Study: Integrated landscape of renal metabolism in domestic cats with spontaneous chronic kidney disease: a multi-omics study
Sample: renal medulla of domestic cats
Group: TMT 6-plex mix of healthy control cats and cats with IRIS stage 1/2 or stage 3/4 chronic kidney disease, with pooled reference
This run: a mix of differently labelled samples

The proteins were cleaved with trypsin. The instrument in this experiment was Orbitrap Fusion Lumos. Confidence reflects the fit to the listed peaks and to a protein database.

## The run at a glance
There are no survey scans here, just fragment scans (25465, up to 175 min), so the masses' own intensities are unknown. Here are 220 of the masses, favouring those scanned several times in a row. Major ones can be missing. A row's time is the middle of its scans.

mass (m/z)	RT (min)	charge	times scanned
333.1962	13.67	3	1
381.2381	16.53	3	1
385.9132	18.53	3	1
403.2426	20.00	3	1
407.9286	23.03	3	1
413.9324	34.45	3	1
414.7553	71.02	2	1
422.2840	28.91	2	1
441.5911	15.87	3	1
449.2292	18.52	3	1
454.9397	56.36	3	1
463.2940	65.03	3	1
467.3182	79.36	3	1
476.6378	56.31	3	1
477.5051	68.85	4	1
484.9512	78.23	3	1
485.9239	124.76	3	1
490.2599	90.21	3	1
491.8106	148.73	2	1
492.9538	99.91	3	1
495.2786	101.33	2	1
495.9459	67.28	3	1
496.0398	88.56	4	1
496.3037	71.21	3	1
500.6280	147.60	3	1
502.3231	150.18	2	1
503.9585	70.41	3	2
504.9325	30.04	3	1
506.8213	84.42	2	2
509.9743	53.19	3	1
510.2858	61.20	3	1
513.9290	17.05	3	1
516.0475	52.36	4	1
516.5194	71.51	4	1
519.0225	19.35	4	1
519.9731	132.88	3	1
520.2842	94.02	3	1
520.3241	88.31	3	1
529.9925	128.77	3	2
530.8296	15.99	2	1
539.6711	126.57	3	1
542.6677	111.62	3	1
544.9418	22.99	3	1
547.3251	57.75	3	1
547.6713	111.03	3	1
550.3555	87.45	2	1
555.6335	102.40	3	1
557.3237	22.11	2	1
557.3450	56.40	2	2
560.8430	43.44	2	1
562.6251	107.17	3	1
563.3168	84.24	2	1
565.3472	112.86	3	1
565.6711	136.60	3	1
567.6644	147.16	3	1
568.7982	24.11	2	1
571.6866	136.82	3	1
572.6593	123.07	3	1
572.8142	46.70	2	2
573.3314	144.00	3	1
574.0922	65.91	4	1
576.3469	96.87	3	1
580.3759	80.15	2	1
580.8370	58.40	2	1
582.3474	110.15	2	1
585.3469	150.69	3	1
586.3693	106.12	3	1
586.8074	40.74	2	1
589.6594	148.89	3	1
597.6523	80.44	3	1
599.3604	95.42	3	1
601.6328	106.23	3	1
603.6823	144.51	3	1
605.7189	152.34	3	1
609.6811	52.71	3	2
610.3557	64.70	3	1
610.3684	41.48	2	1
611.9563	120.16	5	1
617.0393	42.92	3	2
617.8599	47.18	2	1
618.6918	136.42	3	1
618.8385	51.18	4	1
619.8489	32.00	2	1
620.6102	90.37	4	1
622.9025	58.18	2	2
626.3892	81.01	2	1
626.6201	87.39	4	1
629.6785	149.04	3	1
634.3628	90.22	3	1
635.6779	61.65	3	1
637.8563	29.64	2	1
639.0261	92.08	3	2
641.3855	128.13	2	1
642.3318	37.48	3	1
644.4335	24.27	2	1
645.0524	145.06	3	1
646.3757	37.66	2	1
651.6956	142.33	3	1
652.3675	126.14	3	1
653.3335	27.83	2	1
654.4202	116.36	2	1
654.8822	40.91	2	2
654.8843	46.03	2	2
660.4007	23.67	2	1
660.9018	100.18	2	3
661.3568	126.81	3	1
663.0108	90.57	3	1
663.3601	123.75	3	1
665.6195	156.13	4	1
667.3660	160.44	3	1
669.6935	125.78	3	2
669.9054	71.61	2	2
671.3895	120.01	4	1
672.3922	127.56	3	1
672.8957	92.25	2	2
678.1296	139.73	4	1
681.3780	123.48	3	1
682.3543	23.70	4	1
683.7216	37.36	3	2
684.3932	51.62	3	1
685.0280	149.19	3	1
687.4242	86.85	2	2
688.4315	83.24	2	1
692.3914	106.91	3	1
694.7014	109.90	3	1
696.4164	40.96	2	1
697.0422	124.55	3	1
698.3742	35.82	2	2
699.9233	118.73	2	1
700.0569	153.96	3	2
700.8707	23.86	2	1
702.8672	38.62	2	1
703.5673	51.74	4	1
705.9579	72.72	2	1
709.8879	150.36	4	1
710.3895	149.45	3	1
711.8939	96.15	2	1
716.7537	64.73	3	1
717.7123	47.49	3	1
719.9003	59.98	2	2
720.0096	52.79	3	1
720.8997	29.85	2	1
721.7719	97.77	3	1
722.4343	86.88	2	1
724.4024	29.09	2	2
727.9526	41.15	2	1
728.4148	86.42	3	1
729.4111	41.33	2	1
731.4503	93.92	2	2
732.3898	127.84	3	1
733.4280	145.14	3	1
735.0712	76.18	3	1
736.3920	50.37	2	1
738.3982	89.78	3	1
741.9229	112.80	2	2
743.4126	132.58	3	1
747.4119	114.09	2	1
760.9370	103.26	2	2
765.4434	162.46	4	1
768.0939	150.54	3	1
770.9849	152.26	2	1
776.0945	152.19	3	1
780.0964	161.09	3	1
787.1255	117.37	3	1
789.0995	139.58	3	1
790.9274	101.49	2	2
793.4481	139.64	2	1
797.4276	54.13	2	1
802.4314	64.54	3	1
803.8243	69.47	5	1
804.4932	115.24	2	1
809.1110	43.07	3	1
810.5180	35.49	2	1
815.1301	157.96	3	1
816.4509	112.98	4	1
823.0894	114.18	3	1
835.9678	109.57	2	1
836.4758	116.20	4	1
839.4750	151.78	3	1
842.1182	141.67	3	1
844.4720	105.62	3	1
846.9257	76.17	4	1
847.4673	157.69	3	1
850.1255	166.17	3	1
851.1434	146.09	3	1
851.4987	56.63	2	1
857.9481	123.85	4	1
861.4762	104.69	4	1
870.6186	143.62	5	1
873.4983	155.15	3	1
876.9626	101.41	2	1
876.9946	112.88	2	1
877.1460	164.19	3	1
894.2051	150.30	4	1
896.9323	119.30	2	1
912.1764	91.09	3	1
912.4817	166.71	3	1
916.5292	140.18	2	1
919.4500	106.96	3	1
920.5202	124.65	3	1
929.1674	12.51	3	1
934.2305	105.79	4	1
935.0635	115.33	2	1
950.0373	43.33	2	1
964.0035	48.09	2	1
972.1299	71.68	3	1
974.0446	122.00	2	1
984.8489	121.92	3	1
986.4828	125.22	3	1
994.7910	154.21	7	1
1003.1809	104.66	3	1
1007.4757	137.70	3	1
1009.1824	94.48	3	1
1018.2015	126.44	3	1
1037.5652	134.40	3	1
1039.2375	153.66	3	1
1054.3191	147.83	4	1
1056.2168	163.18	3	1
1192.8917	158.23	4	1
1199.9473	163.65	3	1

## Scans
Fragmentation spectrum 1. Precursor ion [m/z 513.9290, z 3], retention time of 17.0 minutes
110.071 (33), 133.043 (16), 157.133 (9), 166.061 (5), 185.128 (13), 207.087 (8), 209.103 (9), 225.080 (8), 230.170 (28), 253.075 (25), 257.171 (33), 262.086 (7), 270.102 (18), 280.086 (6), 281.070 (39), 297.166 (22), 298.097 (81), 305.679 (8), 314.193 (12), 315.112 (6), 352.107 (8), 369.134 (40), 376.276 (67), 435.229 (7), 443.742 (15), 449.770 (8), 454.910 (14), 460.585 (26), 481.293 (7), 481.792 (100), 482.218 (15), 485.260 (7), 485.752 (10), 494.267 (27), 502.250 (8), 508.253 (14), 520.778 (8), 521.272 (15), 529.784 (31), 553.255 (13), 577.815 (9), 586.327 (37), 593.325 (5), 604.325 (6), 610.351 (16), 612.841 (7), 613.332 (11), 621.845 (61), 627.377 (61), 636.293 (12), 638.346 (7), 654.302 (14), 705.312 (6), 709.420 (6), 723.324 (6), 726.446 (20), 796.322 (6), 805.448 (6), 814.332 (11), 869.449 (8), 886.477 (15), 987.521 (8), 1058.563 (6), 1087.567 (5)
Fragment ions: 110.07: imm(H), 133.04: a1+, 157.13: internal AL-CO, 185.13: internal AL, 209.10: internal HA, 230.17: intact tag, 257.17: y2++, 262.09: internal TC(cam), 270.10: a2+, 280.09: b2-H2O+, 298.10: b2+, 305.68: y3-NH3++, 314.19: y3++, 369.13: b3+, 376.28: y1+, 435.23: y5-NH3++, 443.74: y5++, 460.59: y10+++, 482.22: b4+, 485.26: y6-H2O++, 485.75: y6-NH3++, 494.27: y6++, 508.25: parent-NH3+++, 520.78: y7-H2O++, 521.27: y7-NH3++, 529.78: y7++, 553.26: b5+, 577.82: y8-NH3++, 586.33: y8++, 610.35: y3-NH3+, 612.84: y9-H2O++, 613.33: y9-NH3++, 621.85: y9++, 627.38: y3+, 636.29: b6-H2O+, 654.30: b6+, 709.42: y4-NH3+, 726.45: y4+, 796.32: b7-H2O+, 814.33: b7+, 869.45: y5-NH3+, 886.48: y5+, 987.52: y6+, 1058.56: y7+
Interpretation: C(cam)HALATC(cam)VNHK(tmt) (0.99)
Source protein: Uromodulin (UMOD, A0ABI7Z939)

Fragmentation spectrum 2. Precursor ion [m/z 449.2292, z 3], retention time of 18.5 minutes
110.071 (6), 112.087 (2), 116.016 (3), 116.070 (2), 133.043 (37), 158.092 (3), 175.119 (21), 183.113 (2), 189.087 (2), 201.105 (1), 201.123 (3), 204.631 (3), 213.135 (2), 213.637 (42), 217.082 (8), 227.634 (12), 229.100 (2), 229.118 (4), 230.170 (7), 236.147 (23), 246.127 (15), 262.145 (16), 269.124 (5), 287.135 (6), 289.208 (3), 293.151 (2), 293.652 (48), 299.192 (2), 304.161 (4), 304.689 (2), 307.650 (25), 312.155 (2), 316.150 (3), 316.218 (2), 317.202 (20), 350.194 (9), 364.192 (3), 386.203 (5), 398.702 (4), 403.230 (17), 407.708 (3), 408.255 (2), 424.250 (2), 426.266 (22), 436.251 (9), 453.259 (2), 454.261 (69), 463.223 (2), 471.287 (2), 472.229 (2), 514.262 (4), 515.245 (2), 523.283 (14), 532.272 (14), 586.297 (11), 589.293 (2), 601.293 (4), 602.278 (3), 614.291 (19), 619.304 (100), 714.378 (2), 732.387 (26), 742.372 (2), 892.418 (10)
Fragment ions: 110.07: imm(H), 112.09: imm(R-NH3), 133.04: imm(C(cam)), 158.09: y1-NH3+, 175.12: y1+, 183.11: internal IS-H2O, 189.09: internal SE-CO, 201.12: internal IS, 217.08: internal SE, 227.63: b2++, 229.12: internal EV, 230.17: intact tag, 287.14: y2-NH3+, 289.21: a1+, 304.16: y2+, 307.65: b3++, 316.15: internal SEV, 317.20: b1+, 364.19: b4++, 386.20: y3-NH3+, 398.70: b5-H2O++, 403.23: y3+, 407.71: b5++, 426.27: a2+, 436.25: b2-H2O+, 454.26: b2+, 463.22: b6-H2O++, 472.23: b6++, 514.26: y4-H2O+, 515.25: y8++, 532.27: y4+, 586.30: a3+, 601.29: y5-H2O+, 602.28: y5-NH3+, 614.29: b3+, 619.30: y5+, 714.38: y6-H2O+, 732.39: y6+, 892.42: y7+
Interpretation: (tmt)-SHC(cam)ISEVER (0.99)
Source protein: Albumin (ALB, P49064)

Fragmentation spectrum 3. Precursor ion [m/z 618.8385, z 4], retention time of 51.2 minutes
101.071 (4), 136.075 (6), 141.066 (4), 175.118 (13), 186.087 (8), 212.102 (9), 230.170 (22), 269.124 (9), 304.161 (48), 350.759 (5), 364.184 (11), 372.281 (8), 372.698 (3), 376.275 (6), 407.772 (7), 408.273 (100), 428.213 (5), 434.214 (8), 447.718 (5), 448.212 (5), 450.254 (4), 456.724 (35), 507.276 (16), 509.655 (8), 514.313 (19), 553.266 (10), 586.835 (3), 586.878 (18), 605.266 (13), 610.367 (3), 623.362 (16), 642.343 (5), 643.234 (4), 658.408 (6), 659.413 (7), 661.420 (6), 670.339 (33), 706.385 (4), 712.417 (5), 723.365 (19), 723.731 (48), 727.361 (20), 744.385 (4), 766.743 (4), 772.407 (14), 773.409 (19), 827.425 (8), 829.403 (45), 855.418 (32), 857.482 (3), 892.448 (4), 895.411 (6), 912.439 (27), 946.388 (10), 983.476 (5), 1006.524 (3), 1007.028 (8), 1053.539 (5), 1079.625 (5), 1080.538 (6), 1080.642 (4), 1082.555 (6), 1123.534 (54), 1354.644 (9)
Fragment ions: 175.12: y1+, 230.17: intact tag, 304.16: y2+, 350.76: b2++, 408.27: b3++, 509.66: b8+++, 514.31: b5++, 553.27: y12+++, 605.27: y4+, 623.36: b11+++, 643.23: internal PEDWD, 712.42: internal PDAAK(tmt), 723.37: y10++, 723.73: b13+++, 766.74: b14+++, 829.40: y12++, 946.39: y7+, 1080.64: b6-H2O+
Interpretation: (tmt)-IK(tmt)DPDAAK(tmt)PEDWDER (0.99)
Source protein: Calreticulin (CALR, A0ABI8ARZ6)

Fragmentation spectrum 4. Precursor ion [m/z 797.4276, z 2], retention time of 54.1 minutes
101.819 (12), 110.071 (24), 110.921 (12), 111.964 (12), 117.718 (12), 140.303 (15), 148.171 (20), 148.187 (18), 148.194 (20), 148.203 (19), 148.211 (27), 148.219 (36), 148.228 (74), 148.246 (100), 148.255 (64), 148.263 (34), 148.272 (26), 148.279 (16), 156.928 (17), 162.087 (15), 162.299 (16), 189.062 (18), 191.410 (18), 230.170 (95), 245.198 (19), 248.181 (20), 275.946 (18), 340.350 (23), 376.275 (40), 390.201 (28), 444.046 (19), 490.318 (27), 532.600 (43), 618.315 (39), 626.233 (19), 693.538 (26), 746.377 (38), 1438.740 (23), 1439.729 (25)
Fragment ions: 230.17: intact tag, 376.28: y1+, 390.20: b1+, 490.32: y2+, 618.32: b3+, 746.38: b5+
Interpretation: (tmt)-C(cam)LDGAC(cam)VVNK(tmt) (0.99)
Source protein: EGF-like domain-containing protein (LRP1, A0ABI7YCZ1)

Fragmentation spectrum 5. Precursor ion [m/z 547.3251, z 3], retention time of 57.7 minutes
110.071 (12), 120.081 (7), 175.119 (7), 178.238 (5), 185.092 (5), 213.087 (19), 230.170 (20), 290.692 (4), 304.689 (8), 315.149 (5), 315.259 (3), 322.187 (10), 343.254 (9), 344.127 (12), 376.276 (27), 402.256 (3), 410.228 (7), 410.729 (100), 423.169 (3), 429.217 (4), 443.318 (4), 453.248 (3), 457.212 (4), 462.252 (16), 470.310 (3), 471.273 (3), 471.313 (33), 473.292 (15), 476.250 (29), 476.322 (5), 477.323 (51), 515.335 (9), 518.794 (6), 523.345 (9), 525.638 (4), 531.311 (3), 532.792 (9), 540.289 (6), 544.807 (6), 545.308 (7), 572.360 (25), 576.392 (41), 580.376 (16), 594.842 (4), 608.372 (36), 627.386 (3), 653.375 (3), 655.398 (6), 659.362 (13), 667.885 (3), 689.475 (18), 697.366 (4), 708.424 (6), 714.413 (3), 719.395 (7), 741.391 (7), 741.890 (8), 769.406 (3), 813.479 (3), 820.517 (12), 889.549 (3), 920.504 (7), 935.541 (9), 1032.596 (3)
Fragment ions: 110.07: imm(H), 185.09: internal PD-CO, 213.09: internal PD, 230.17: intact tag, 304.69: b3++, 315.26: a1+, 343.25: b1+, 344.13: internal PDM, 376.28: y1+, 410.73: b5++, 443.32: a2+, 457.21: internal PDML, 471.31: b2+, 476.25: b6++, 477.32: y2+, 532.79: b7++, 576.39: y3+, 580.38: a3+, 608.37: b3+, 689.48: y4+, 820.52: y5+, 935.54: y6+, 1032.60: y7+
Interpretation: (tmt)-LQHPDMLVTK(tmt) (0.99)
Source protein: FERM domain-containing protein (EPB41L1, A0ABI7ZQX0)

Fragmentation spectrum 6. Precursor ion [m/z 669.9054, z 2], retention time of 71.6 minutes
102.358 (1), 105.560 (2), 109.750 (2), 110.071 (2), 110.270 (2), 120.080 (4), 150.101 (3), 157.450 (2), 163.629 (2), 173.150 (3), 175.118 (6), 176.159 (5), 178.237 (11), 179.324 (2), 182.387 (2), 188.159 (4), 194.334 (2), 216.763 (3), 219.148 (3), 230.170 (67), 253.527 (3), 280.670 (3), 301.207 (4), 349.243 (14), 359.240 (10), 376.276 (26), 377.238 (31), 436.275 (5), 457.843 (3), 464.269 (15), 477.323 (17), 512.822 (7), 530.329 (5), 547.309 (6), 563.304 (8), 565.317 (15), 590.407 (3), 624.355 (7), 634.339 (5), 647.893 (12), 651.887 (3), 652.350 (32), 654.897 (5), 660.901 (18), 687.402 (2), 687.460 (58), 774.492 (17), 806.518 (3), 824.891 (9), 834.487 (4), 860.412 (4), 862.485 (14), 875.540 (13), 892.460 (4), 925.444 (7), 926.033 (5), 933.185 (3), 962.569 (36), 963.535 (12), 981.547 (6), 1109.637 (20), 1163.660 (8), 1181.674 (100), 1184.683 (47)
Fragment ions: 120.08: imm(F), 230.17: intact tag, 349.24: a1+, 376.28: y1+, 377.24: b1+, 436.28: a2+, 464.27: b2+, 477.32: y2+, 547.31: b3-H2O+, 565.32: b3+, 590.41: y3+, 624.36: a4+, 634.34: b4-H2O+, 652.35: b4+, 660.90: parent-H2O++, 687.46: y4+, 774.49: y5+, 834.49: a6+, 862.49: b6+, 875.54: y6+, 962.57: y7+, 963.54: b7+
Interpretation: (tmt)-FSTSPLTK(tmt) (0.99)
Source protein: Lipase A, lysosomal acid type (LIPA, A0ABI7WC50)

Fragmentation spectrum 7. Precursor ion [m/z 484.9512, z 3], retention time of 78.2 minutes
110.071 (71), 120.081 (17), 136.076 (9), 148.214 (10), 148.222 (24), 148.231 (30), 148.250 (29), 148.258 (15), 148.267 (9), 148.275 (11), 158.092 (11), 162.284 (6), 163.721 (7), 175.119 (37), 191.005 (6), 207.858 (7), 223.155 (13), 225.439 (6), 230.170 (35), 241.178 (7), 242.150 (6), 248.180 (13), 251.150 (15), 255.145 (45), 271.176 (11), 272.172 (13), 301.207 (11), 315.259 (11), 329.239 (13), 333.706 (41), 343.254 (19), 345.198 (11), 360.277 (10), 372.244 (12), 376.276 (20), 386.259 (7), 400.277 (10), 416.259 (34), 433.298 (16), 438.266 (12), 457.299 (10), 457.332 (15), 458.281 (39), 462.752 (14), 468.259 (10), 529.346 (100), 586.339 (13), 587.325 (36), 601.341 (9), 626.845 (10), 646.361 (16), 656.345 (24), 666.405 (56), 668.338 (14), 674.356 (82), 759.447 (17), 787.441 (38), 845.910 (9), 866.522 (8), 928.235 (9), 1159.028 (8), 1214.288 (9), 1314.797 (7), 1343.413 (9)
Fragment ions: 110.07: imm(H), 158.09: y1-NH3+, 175.12: y1+, 223.16: internal IH-CO, 230.17: intact tag, 242.15: internal LQ, 251.15: internal IH, 271.18: y2-NH3+, 315.26: a1+, 333.71: y5++, 343.25: b1+, 416.26: y3+, 458.28: b2+, 462.75: b6++, 529.35: y4+, 587.33: b3+, 646.36: a4+, 656.35: b4-H2O+, 666.41: y5+, 674.36: b4+, 759.45: a5+, 787.44: b5+, 866.52: y7+
Interpretation: (tmt)-IDESIHLQLR (0.99)
Source protein: Eukaryotic translation initiation factor 3 subunit L (EIF3L, A0ABI8A5A2)

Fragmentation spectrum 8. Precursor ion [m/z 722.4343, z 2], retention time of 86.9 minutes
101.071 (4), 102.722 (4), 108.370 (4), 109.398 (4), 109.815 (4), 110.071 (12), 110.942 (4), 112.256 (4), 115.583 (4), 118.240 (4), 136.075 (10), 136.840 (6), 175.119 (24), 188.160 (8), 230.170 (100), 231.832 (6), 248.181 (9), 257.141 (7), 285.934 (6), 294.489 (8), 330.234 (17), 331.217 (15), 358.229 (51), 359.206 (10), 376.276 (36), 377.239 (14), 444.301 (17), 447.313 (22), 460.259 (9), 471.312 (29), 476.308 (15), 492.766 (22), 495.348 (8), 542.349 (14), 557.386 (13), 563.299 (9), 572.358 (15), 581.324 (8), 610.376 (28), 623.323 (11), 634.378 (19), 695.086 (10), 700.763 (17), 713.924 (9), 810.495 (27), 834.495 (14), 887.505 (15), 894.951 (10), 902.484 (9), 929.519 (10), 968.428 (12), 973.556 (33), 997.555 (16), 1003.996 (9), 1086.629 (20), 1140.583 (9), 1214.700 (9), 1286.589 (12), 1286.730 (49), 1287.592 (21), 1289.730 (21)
Fragment ions: 101.07: imm(Q), 136.08: imm(Y), 230.17: intact tag, 330.23: a1+, 358.23: b1+, 376.28: y1+, 447.31: y2+, 471.31: b2+, 610.38: y3+, 634.38: b3+, 713.92: parent-NH3++, 810.50: y5+, 834.50: b5+, 973.56: y6+, 997.56: b6+
Interpretation: (tmt)-QLYSIYAK(tmt) (0.99)
Source protein: ATP-dependent Clp protease proteolytic subunit (CLPP, A0ABI8ASE6)

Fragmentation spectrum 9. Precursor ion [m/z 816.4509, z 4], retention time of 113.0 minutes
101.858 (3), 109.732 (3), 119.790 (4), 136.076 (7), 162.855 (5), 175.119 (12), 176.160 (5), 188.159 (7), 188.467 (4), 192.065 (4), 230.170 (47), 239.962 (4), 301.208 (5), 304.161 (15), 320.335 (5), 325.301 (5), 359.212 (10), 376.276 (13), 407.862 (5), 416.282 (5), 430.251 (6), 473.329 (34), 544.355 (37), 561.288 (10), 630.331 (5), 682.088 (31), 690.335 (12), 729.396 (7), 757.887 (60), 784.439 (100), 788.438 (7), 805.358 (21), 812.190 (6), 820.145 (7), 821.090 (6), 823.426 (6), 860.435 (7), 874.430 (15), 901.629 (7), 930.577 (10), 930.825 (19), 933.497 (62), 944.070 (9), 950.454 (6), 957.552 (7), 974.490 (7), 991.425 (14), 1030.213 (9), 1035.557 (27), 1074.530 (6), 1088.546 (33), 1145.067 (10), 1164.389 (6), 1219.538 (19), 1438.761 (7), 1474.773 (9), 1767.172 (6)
Fragment ions: 230.17: intact tag, 359.21: b1+, 376.28: y1+, 430.25: b2+, 473.33: y2+, 544.36: y5++, 561.29: b3+, 682.09: y12+++, 690.34: b4+, 805.36: b5+, 812.19: parent-NH3++++, 820.15: y16+++, 874.43: b12++, 901.63: y4+, 930.83: b19+++, 974.49: b14++, 991.43: b7+, 1088.55: b16++, 1219.54: b9+
Interpretation: (tmt)-EAMEDGEIDGNK(tmt)VTLDWAK(tmt)PK(tmt) (0.99)
Source protein: Nucleolin (NCL, A0ABI7ZIZ4)

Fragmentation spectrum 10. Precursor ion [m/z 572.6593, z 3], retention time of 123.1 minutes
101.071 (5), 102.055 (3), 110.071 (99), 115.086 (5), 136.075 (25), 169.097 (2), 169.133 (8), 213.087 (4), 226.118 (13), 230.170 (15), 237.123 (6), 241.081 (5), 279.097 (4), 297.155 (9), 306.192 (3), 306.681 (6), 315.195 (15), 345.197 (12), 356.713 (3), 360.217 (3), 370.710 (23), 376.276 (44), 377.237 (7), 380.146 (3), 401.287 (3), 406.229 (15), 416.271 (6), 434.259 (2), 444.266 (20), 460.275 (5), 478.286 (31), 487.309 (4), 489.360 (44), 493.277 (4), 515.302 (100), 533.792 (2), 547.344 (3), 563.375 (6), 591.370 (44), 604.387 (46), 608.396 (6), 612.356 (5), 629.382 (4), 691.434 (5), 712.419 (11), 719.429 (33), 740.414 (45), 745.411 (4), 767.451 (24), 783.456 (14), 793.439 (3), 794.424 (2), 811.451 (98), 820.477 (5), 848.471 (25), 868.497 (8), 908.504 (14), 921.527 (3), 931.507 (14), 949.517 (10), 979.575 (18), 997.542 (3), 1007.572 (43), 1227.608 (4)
Fragment ions: 101.07: imm(Q), 102.06: imm(E), 136.08: imm(Y), 230.17: intact tag, 376.28: y1+, 377.24: b1+, 380.15: internal TYD, 460.28: b2-H2O+, 478.29: b2+, 489.36: y2+, 563.38: a3+, 591.37: b3+, 604.39: y3+, 691.43: a4+, 719.43: b4+, 767.45: y4+, 820.48: a5+, 848.47: b5+, 868.50: y5+, 921.53: a6+, 931.51: b6-H2O+, 949.52: b6+, 997.54: y6+, 1227.61: b8+
Interpretation: (tmt)-FTLQETYDLK(tmt) (0.99)
Source protein: Serpin B10 (SERPINB10, A0ABI7X796)

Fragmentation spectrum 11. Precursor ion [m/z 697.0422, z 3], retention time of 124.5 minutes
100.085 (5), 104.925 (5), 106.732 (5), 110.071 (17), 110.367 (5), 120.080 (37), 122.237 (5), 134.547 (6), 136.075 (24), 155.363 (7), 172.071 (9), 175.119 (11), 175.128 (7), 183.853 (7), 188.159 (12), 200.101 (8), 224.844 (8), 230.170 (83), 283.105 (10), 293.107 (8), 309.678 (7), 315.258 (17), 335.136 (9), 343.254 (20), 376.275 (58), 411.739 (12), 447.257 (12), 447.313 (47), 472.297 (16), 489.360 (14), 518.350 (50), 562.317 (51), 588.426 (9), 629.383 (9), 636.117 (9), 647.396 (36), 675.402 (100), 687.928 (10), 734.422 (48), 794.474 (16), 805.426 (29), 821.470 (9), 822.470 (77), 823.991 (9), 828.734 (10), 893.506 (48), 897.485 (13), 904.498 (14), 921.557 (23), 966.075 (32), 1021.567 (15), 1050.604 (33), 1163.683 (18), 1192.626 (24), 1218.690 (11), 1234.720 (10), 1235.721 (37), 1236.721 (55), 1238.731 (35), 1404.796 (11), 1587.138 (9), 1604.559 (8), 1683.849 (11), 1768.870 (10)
Fragment ions: 120.08: imm(F), 136.08: imm(Y), 172.07: internal GN, 200.10: internal AQ, 230.17: intact tag, 335.14: internal GNY, 376.28: y1+, 447.31: y2+, 518.35: y3+, 562.32: b3+, 629.38: y4-H2O+, 647.40: y4+, 675.40: b4+, 734.42: y5+, 794.47: a5+, 822.47: b5+, 893.51: b6+, 897.49: y6+, 1021.57: b7+, 1192.63: b9+
Interpretation: (tmt)-FNALFAQGNYSEAAK(tmt) (0.99)
Source protein: Clathrin heavy chain (CLTC, A0ABI7Z5T9)

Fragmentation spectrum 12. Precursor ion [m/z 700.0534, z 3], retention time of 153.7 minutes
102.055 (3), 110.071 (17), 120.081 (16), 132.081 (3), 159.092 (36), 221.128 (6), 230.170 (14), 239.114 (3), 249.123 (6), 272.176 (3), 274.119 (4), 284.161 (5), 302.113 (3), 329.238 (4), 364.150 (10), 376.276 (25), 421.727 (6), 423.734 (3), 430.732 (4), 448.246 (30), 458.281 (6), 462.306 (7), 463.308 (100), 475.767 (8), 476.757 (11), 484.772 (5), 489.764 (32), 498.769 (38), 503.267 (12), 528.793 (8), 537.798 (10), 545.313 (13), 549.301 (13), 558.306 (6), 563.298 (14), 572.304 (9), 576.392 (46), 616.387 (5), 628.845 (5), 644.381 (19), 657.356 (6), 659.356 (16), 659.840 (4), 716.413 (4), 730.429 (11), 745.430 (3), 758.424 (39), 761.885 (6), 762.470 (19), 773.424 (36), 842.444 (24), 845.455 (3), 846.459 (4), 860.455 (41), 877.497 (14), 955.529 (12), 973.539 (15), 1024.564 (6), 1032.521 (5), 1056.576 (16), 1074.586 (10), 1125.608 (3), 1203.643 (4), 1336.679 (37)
Fragment ions: 102.06: imm(E), 120.08: imm(F), 159.09: imm(W), 221.13: internal TF-CO, 230.17: intact tag, 249.12: internal TF, 274.12: internal DW-CO, 302.11: internal DW, 329.24: b1+, 364.15: internal TFD, 376.28: y1+, 458.28: b2+, 463.31: y2+, 545.31: b3+, 576.39: y3+, 616.39: a4+, 644.38: b4+, 745.43: a5+, 762.47: y4+, 773.42: b5+, 842.44: b6-H2O+, 860.46: b6+, 877.50: y5+, 955.53: b7-H2O+, 973.54: b7+, 1024.56: y6+, 1056.58: b8-H2O+, 1074.59: b8+, 1125.61: y7+, 1203.64: b9-H2O+, 1336.68: b10+
Interpretation: (tmt)-VESVESLTFDWISK(tmt) (0.99)
Source protein: EGF-like domain-containing protein (LRP2, A0ABI8A380)

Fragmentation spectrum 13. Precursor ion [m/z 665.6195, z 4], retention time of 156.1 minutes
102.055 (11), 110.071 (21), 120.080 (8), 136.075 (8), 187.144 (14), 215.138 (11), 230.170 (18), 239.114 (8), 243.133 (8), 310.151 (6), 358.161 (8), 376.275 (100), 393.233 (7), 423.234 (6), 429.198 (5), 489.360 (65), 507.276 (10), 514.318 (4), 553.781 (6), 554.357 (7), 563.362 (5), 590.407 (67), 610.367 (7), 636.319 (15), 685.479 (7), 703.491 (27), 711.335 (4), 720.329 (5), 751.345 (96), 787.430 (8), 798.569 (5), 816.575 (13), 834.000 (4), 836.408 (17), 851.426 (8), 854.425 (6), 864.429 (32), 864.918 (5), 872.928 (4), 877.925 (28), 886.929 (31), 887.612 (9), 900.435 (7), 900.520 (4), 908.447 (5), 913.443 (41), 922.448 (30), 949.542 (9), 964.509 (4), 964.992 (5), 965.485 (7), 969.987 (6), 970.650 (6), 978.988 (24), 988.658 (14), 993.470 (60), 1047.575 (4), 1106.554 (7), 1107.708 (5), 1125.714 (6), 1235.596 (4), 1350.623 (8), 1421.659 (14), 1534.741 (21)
Fragment ions: 102.06: imm(E), 110.07: imm(H), 136.08: imm(Y), 187.14: internal LT-CO, 215.14: internal LT, 230.17: intact tag, 239.11: internal HT, 243.13: internal LE, 310.15: internal HTA, 358.16: internal EDL, 376.28: y1+, 393.23: b1+, 423.23: internal AIHT, 429.20: internal LEDA, 489.36: y2+, 507.28: b2+, 554.36: y8-H2O++, 563.36: y8++, 590.41: y3+, 636.32: b3+, 685.48: y4-H2O+, 703.49: y4+, 751.35: b4+, 798.57: y5-H2O+, 816.58: y5+, 834.00: y13++, 836.41: b12++, 864.43: b5+, 877.93: b13-H2O++, 886.93: b13++, 887.61: y6+, 913.44: b14-H2O++, 922.45: b14++, 969.99: b15-H2O++, 970.65: y7-H2O+, 978.99: b15++, 988.66: y7+, 993.47: b6+, 1106.55: b7+, 1107.71: y8-H2O+, 1125.71: y8+, 1235.60: b8+, 1350.62: b9+, 1421.66: b10+, 1534.74: b11+
Interpretation: (tmt)-YNEDLELEDAIHTAILTLK(tmt) (0.99)
Source protein: Proteasome subunit alpha type (PSMA2, A0ABI7XCI5)

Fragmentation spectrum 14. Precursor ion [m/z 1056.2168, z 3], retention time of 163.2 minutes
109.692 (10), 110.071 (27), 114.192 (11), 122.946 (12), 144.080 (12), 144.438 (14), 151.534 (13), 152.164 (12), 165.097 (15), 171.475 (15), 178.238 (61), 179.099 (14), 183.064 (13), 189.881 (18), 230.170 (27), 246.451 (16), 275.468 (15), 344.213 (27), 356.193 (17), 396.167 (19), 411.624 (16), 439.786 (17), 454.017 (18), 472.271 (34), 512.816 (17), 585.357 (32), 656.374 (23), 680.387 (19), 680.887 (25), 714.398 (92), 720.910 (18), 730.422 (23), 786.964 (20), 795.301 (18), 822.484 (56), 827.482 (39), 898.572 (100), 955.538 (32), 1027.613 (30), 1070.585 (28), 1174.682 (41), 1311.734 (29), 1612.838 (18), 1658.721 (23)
Fragment ions: 110.07: imm(H), 230.17: intact tag, 344.21: b1+, 356.19: internal IQN, 472.27: b2+, 585.36: b3+, 656.37: y11++, 714.40: b4+, 827.48: b5+, 898.57: y8+, 955.54: b6+, 1027.61: y9+, 1174.68: y10+, 1311.73: y11+, 1612.84: y13+
Interpretation: (tmt)-NQLEIQNLQEDWDHFEPLLSSLLR (0.90)
Source protein: Rhodanese domain-containing protein (PDPR, A0ABI7W0Z3)

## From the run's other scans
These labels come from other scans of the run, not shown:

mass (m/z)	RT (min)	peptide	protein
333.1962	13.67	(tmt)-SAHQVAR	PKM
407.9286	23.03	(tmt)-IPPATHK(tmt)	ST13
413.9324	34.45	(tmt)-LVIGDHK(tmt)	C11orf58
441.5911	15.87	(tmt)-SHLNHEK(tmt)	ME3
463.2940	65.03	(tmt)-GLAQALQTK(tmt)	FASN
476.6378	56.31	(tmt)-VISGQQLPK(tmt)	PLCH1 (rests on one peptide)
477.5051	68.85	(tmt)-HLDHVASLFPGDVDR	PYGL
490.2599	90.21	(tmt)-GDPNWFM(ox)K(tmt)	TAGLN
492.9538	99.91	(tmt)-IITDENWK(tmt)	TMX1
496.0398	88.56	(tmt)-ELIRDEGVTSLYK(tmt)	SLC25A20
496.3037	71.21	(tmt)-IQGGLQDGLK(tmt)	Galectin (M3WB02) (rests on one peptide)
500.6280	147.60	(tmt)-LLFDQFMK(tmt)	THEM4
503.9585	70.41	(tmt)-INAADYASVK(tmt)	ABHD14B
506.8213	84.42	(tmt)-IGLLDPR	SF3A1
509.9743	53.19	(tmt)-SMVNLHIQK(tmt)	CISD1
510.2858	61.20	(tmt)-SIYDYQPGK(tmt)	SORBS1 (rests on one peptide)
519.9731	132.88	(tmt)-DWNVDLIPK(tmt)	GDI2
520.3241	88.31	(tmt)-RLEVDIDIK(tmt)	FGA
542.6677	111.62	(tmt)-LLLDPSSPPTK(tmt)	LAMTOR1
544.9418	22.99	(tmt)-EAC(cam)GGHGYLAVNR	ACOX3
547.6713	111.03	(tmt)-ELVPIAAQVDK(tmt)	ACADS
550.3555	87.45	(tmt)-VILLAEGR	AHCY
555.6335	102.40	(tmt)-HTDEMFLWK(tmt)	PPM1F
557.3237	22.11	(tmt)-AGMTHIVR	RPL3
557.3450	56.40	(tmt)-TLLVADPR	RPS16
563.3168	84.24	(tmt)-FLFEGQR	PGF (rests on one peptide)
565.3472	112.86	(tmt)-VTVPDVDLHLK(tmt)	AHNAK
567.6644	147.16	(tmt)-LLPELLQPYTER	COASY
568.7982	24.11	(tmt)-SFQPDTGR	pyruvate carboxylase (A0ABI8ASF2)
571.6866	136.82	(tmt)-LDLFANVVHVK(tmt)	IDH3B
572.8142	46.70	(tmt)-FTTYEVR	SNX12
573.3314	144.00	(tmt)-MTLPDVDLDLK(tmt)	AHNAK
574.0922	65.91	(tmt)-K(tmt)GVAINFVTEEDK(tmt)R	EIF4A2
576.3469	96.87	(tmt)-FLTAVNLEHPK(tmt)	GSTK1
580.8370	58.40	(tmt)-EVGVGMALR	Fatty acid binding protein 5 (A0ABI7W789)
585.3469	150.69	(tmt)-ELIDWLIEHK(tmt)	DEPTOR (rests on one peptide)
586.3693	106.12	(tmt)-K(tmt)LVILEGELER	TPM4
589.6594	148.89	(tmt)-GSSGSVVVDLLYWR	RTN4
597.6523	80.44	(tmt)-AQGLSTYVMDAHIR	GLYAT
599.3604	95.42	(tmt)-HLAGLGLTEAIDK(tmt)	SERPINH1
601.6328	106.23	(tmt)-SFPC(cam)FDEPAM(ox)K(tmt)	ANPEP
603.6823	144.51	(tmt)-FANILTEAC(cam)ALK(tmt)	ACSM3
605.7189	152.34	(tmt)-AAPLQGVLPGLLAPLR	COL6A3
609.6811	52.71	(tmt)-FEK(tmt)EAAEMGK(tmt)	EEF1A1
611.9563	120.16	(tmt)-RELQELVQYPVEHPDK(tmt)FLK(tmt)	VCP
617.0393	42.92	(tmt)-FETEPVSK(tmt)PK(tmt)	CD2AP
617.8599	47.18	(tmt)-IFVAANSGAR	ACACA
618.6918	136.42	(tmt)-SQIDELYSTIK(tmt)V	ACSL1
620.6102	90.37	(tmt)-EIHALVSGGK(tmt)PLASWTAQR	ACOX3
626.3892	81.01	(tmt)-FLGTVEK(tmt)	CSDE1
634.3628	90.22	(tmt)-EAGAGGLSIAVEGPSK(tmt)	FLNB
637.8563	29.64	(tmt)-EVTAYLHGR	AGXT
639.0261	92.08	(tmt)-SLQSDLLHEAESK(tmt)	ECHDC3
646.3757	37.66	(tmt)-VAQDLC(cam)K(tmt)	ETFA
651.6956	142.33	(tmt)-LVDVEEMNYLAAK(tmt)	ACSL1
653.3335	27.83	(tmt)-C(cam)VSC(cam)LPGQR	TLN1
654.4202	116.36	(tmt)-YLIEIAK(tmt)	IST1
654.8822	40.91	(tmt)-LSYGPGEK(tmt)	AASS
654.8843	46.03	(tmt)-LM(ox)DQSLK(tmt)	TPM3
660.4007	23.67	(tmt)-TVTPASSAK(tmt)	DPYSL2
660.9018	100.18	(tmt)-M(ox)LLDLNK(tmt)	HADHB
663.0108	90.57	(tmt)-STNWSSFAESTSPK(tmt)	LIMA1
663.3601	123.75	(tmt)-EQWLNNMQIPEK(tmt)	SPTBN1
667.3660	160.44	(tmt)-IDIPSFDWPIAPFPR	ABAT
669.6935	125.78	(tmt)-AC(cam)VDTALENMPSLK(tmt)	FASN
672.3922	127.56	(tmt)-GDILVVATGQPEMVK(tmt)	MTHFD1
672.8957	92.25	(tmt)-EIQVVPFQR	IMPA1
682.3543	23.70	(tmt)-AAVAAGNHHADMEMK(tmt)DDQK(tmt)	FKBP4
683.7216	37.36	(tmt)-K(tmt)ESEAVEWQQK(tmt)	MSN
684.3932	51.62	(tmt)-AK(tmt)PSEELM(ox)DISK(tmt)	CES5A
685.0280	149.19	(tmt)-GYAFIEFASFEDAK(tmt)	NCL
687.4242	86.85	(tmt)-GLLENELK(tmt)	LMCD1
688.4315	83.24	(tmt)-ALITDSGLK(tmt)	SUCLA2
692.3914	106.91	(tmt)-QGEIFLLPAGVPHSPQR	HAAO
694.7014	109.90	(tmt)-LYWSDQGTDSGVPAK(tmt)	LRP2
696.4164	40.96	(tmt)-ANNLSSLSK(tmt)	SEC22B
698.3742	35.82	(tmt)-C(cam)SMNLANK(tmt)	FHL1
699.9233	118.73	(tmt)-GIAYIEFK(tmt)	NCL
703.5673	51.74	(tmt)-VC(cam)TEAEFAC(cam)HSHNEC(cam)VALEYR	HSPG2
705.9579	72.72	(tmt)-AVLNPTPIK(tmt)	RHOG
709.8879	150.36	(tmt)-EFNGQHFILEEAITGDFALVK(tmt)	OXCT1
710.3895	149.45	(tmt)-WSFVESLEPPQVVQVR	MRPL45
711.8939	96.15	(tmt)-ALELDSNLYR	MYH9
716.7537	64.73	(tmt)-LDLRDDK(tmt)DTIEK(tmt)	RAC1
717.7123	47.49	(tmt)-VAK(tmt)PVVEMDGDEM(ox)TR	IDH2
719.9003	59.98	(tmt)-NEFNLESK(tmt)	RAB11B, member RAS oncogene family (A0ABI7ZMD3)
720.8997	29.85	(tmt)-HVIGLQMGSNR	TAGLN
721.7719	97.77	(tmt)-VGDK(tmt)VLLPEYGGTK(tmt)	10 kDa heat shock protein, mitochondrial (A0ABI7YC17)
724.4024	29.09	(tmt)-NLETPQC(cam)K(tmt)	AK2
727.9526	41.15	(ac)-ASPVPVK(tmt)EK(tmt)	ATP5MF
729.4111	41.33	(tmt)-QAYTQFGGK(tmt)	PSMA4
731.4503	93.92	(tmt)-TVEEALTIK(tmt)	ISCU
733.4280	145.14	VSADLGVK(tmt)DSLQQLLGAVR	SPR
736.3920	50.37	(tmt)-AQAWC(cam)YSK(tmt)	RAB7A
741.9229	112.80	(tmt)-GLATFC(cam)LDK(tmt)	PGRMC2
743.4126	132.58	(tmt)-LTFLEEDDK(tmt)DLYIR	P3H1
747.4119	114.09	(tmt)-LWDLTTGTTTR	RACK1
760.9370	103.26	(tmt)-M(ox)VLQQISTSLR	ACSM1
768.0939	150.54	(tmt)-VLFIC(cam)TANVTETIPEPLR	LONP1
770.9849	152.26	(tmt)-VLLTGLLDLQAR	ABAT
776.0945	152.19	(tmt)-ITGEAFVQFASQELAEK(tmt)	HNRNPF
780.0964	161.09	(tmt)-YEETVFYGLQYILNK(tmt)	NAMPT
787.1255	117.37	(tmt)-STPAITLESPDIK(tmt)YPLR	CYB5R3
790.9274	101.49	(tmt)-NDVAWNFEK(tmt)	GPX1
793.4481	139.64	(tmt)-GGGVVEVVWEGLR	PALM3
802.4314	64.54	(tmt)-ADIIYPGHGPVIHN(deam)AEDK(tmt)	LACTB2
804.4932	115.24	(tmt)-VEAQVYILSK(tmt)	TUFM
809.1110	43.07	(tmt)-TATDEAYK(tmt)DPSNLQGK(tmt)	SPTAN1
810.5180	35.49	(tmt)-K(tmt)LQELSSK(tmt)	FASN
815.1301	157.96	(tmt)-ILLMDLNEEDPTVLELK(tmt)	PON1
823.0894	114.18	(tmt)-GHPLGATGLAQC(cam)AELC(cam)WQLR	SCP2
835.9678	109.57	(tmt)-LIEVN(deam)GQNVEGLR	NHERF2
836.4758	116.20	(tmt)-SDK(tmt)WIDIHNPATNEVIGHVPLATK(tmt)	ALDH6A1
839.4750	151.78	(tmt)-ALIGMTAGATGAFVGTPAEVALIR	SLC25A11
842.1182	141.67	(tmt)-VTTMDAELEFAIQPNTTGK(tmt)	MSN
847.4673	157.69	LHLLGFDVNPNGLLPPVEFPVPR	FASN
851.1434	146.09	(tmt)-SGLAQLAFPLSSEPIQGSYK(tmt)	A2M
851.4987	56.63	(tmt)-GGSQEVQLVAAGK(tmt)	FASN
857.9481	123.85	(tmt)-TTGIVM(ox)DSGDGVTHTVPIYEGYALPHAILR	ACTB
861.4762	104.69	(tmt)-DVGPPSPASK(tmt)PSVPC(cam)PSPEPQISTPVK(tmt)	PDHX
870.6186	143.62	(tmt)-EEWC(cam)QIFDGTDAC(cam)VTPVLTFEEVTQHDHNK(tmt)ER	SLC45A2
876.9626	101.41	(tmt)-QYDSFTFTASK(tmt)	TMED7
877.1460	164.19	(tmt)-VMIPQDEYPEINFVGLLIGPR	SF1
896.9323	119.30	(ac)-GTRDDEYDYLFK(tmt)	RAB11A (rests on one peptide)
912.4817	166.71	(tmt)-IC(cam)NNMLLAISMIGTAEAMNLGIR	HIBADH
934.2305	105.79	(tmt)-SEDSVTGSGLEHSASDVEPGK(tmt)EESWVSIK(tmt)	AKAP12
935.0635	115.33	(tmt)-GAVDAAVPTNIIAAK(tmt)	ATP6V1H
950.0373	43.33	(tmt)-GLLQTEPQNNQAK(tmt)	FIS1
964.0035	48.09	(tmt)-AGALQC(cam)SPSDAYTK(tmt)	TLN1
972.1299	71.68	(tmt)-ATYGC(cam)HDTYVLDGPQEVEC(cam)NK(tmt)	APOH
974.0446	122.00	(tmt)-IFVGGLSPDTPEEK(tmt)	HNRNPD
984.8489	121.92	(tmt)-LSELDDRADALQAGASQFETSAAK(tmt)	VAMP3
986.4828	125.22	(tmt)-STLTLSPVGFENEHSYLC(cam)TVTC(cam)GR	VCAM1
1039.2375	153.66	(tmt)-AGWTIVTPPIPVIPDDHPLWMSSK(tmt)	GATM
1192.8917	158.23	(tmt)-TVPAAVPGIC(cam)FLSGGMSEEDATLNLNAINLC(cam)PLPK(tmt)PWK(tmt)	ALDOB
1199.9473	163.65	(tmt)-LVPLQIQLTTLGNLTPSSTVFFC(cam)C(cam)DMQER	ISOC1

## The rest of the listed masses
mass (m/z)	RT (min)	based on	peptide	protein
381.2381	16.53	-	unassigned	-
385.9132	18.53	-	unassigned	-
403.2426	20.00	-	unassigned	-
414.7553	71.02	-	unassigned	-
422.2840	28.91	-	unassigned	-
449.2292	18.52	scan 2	(tmt)-SHC(cam)ISEVER	ALB
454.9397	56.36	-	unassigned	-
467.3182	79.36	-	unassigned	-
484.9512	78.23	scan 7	(tmt)-IDESIHLQLR	EIF3L
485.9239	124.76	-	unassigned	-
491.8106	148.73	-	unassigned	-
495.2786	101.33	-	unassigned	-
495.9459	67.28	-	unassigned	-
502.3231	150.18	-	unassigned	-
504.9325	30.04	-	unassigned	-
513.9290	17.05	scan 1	C(cam)HALATC(cam)VNHK(tmt)	UMOD
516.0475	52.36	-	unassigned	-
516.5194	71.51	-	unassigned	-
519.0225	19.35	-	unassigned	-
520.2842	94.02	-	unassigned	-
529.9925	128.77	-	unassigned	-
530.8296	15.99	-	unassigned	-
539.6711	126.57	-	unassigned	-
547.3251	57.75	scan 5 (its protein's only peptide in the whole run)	(tmt)-LQHPDMLVTK(tmt)	EPB41L1 (rests on one peptide)
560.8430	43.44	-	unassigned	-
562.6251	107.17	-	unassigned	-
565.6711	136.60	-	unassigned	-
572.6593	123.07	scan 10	(tmt)-FTLQETYDLK(tmt)	SERPINB10
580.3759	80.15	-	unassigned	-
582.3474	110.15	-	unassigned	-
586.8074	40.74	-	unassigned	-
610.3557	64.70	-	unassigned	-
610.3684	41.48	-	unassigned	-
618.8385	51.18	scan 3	(tmt)-IK(tmt)DPDAAK(tmt)PEDWDER	CALR
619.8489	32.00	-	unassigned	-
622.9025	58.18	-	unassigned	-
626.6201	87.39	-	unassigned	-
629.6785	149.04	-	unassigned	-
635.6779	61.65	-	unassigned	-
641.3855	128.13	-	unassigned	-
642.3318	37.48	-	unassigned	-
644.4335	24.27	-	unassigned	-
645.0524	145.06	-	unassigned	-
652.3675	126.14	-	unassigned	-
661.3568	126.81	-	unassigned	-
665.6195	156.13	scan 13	(tmt)-YNEDLELEDAIHTAILTLK(tmt)	PSMA2
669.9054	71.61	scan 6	(tmt)-FSTSPLTK(tmt)	LIPA
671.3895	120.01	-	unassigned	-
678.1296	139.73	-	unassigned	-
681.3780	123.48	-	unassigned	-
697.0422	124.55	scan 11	(tmt)-FNALFAQGNYSEAAK(tmt)	CLTC
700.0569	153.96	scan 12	(tmt)-VESVESLTFDWISK(tmt)	LRP2
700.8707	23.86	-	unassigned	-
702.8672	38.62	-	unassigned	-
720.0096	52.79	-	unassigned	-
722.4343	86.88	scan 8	(tmt)-QLYSIYAK(tmt)	CLPP
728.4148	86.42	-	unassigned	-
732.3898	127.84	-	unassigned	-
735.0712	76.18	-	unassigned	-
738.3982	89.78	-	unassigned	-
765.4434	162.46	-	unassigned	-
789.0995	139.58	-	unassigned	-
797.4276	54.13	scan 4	(tmt)-C(cam)LDGAC(cam)VVNK(tmt)	LRP1
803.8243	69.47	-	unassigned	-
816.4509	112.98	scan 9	(tmt)-EAMEDGEIDGNK(tmt)VTLDWAK(tmt)PK(tmt)	NCL
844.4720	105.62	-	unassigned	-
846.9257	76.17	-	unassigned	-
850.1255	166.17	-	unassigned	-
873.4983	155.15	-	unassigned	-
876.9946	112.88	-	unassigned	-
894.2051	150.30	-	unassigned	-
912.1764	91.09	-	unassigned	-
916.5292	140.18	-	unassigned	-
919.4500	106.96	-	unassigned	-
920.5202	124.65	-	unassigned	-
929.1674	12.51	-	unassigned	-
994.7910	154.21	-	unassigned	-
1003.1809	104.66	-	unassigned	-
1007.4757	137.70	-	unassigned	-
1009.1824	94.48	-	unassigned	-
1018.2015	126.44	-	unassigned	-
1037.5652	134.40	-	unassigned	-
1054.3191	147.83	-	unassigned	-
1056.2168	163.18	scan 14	(tmt)-NQLEIQNLQEDWDHFEPLLSSLLR	PDPR

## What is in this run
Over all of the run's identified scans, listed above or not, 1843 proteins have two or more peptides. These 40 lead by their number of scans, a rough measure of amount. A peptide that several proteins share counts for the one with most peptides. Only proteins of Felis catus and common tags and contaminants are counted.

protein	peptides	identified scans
Albumin (ALB, P49064)	93	284
Fatty acid synthase (FASN, A0ABI7YDG3)	121	224
Hemoglobin subunit beta-A/B (HBB, P07412)	28	133
PDZ domain-containing protein (AHNAK, A0ABI8ARC1)	109	117
Actin, cytoplasmic 1 (ACTB, A0ABI7WIJ4)	34	114
Spectrin alpha, non-erythrocytic 1 (SPTAN1, A0ABI8AFX9)	91	94
Calponin-homology (CH) domain-containing protein (FLNA, A0ABI7VSR4)	79	87
Sodium/potassium-transporting ATPase subunit alpha (ATP1A1, A0ABI8A2Q4)	57	87
Myosin-9 (MYH9, A0ABI7YXZ1)	71	82
Spectrin beta chain (SPTBN1, A0ABI7VRP5)	76	78
Serotransferrin (TF, A0ABI7XZV6)	52	75
ATP synthase subunit beta (ATP5F1B, A0ABI7XJT4)	32	75
Collagen type XII alpha 1 chain (COL12A1, A0ABI7XGY5)	65	74
Talin 1 (TLN1, A0ABI7X3T2)	69	73
Calponin-homology (CH) domain-containing protein (FLNB, A0ABI7YC43)	64	68
Apolipoprotein A-I (APOA1, A0ABI7YH13)	37	65
60 kDa heat shock protein, mitochondrial (A0ABI7YC12)	37	64
Sterol carrier protein 2 (SCP2, A0ABI7ZBT2)	34	61
AAA+ ATPase domain-containing protein (DYNC1H1, A0ABI7XU61)	60	60
EGF-like domain-containing protein (LRP2, A0ABI8A380)	57	58
Actinin alpha 4 (ACTN4, A0ABI8AA22)	49	58
ATP synthase subunit alpha (ATP5F1A, A0ABI7YD11)	38	58
Tubulin beta chain (TUBB4B, A0ABI8AL25)	30	56
Aconitate hydratase, mitochondrial (ACO2, A0ABI8ADN6)	46	55
enoyl-CoA hydratase (HADHA, A0ABI7XMS2)	41	54
Clathrin heavy chain (CLTC, A0ABI7Z5T9)	48	51
Heat shock protein family A (Hsp70) member 8 (HSPA8, A0ABI7YYV4)	39	51
Plectin (PYGM, A0ABI7VTX6)	50	50
Alpha-2-macroglobulin (A2M, A0ABI7YCN6)	44	50
Complement C3 (C3, A0ABI8ASN1)	43	49
Very long-chain specific acyl-CoA dehydrogenase, mitochondrial (ACADVL, A0ABI7XMS7)	36	48
Vitamin D-binding protein (GC, A0ABI7XRM3)	33	47
Long-chain-fatty-acid--CoA ligase (ACSL5, A0ABI7W132)	31	47
Hemoglobin subunit alpha (HBA, P07405)	12	47
pyruvate carboxylase (PC, A0ABI8ASF2)	40	46
Medium-chain specific acyl-CoA dehydrogenase, mitochondrial (ALDH1A3, A0ABI7Y1A1)	33	46
Acetyl-CoA carboxylase 1 (ACACA, A0ABI8ACI9)	42	45
Heat shock protein 90 alpha family class A member 1 (HSP90AA1, A0ABI7XXT9)	32	45
phosphopyruvate hydratase (ENO1, A0ABI8AHC4)	31	45
Haptoglobin (E3UTY9)	21	44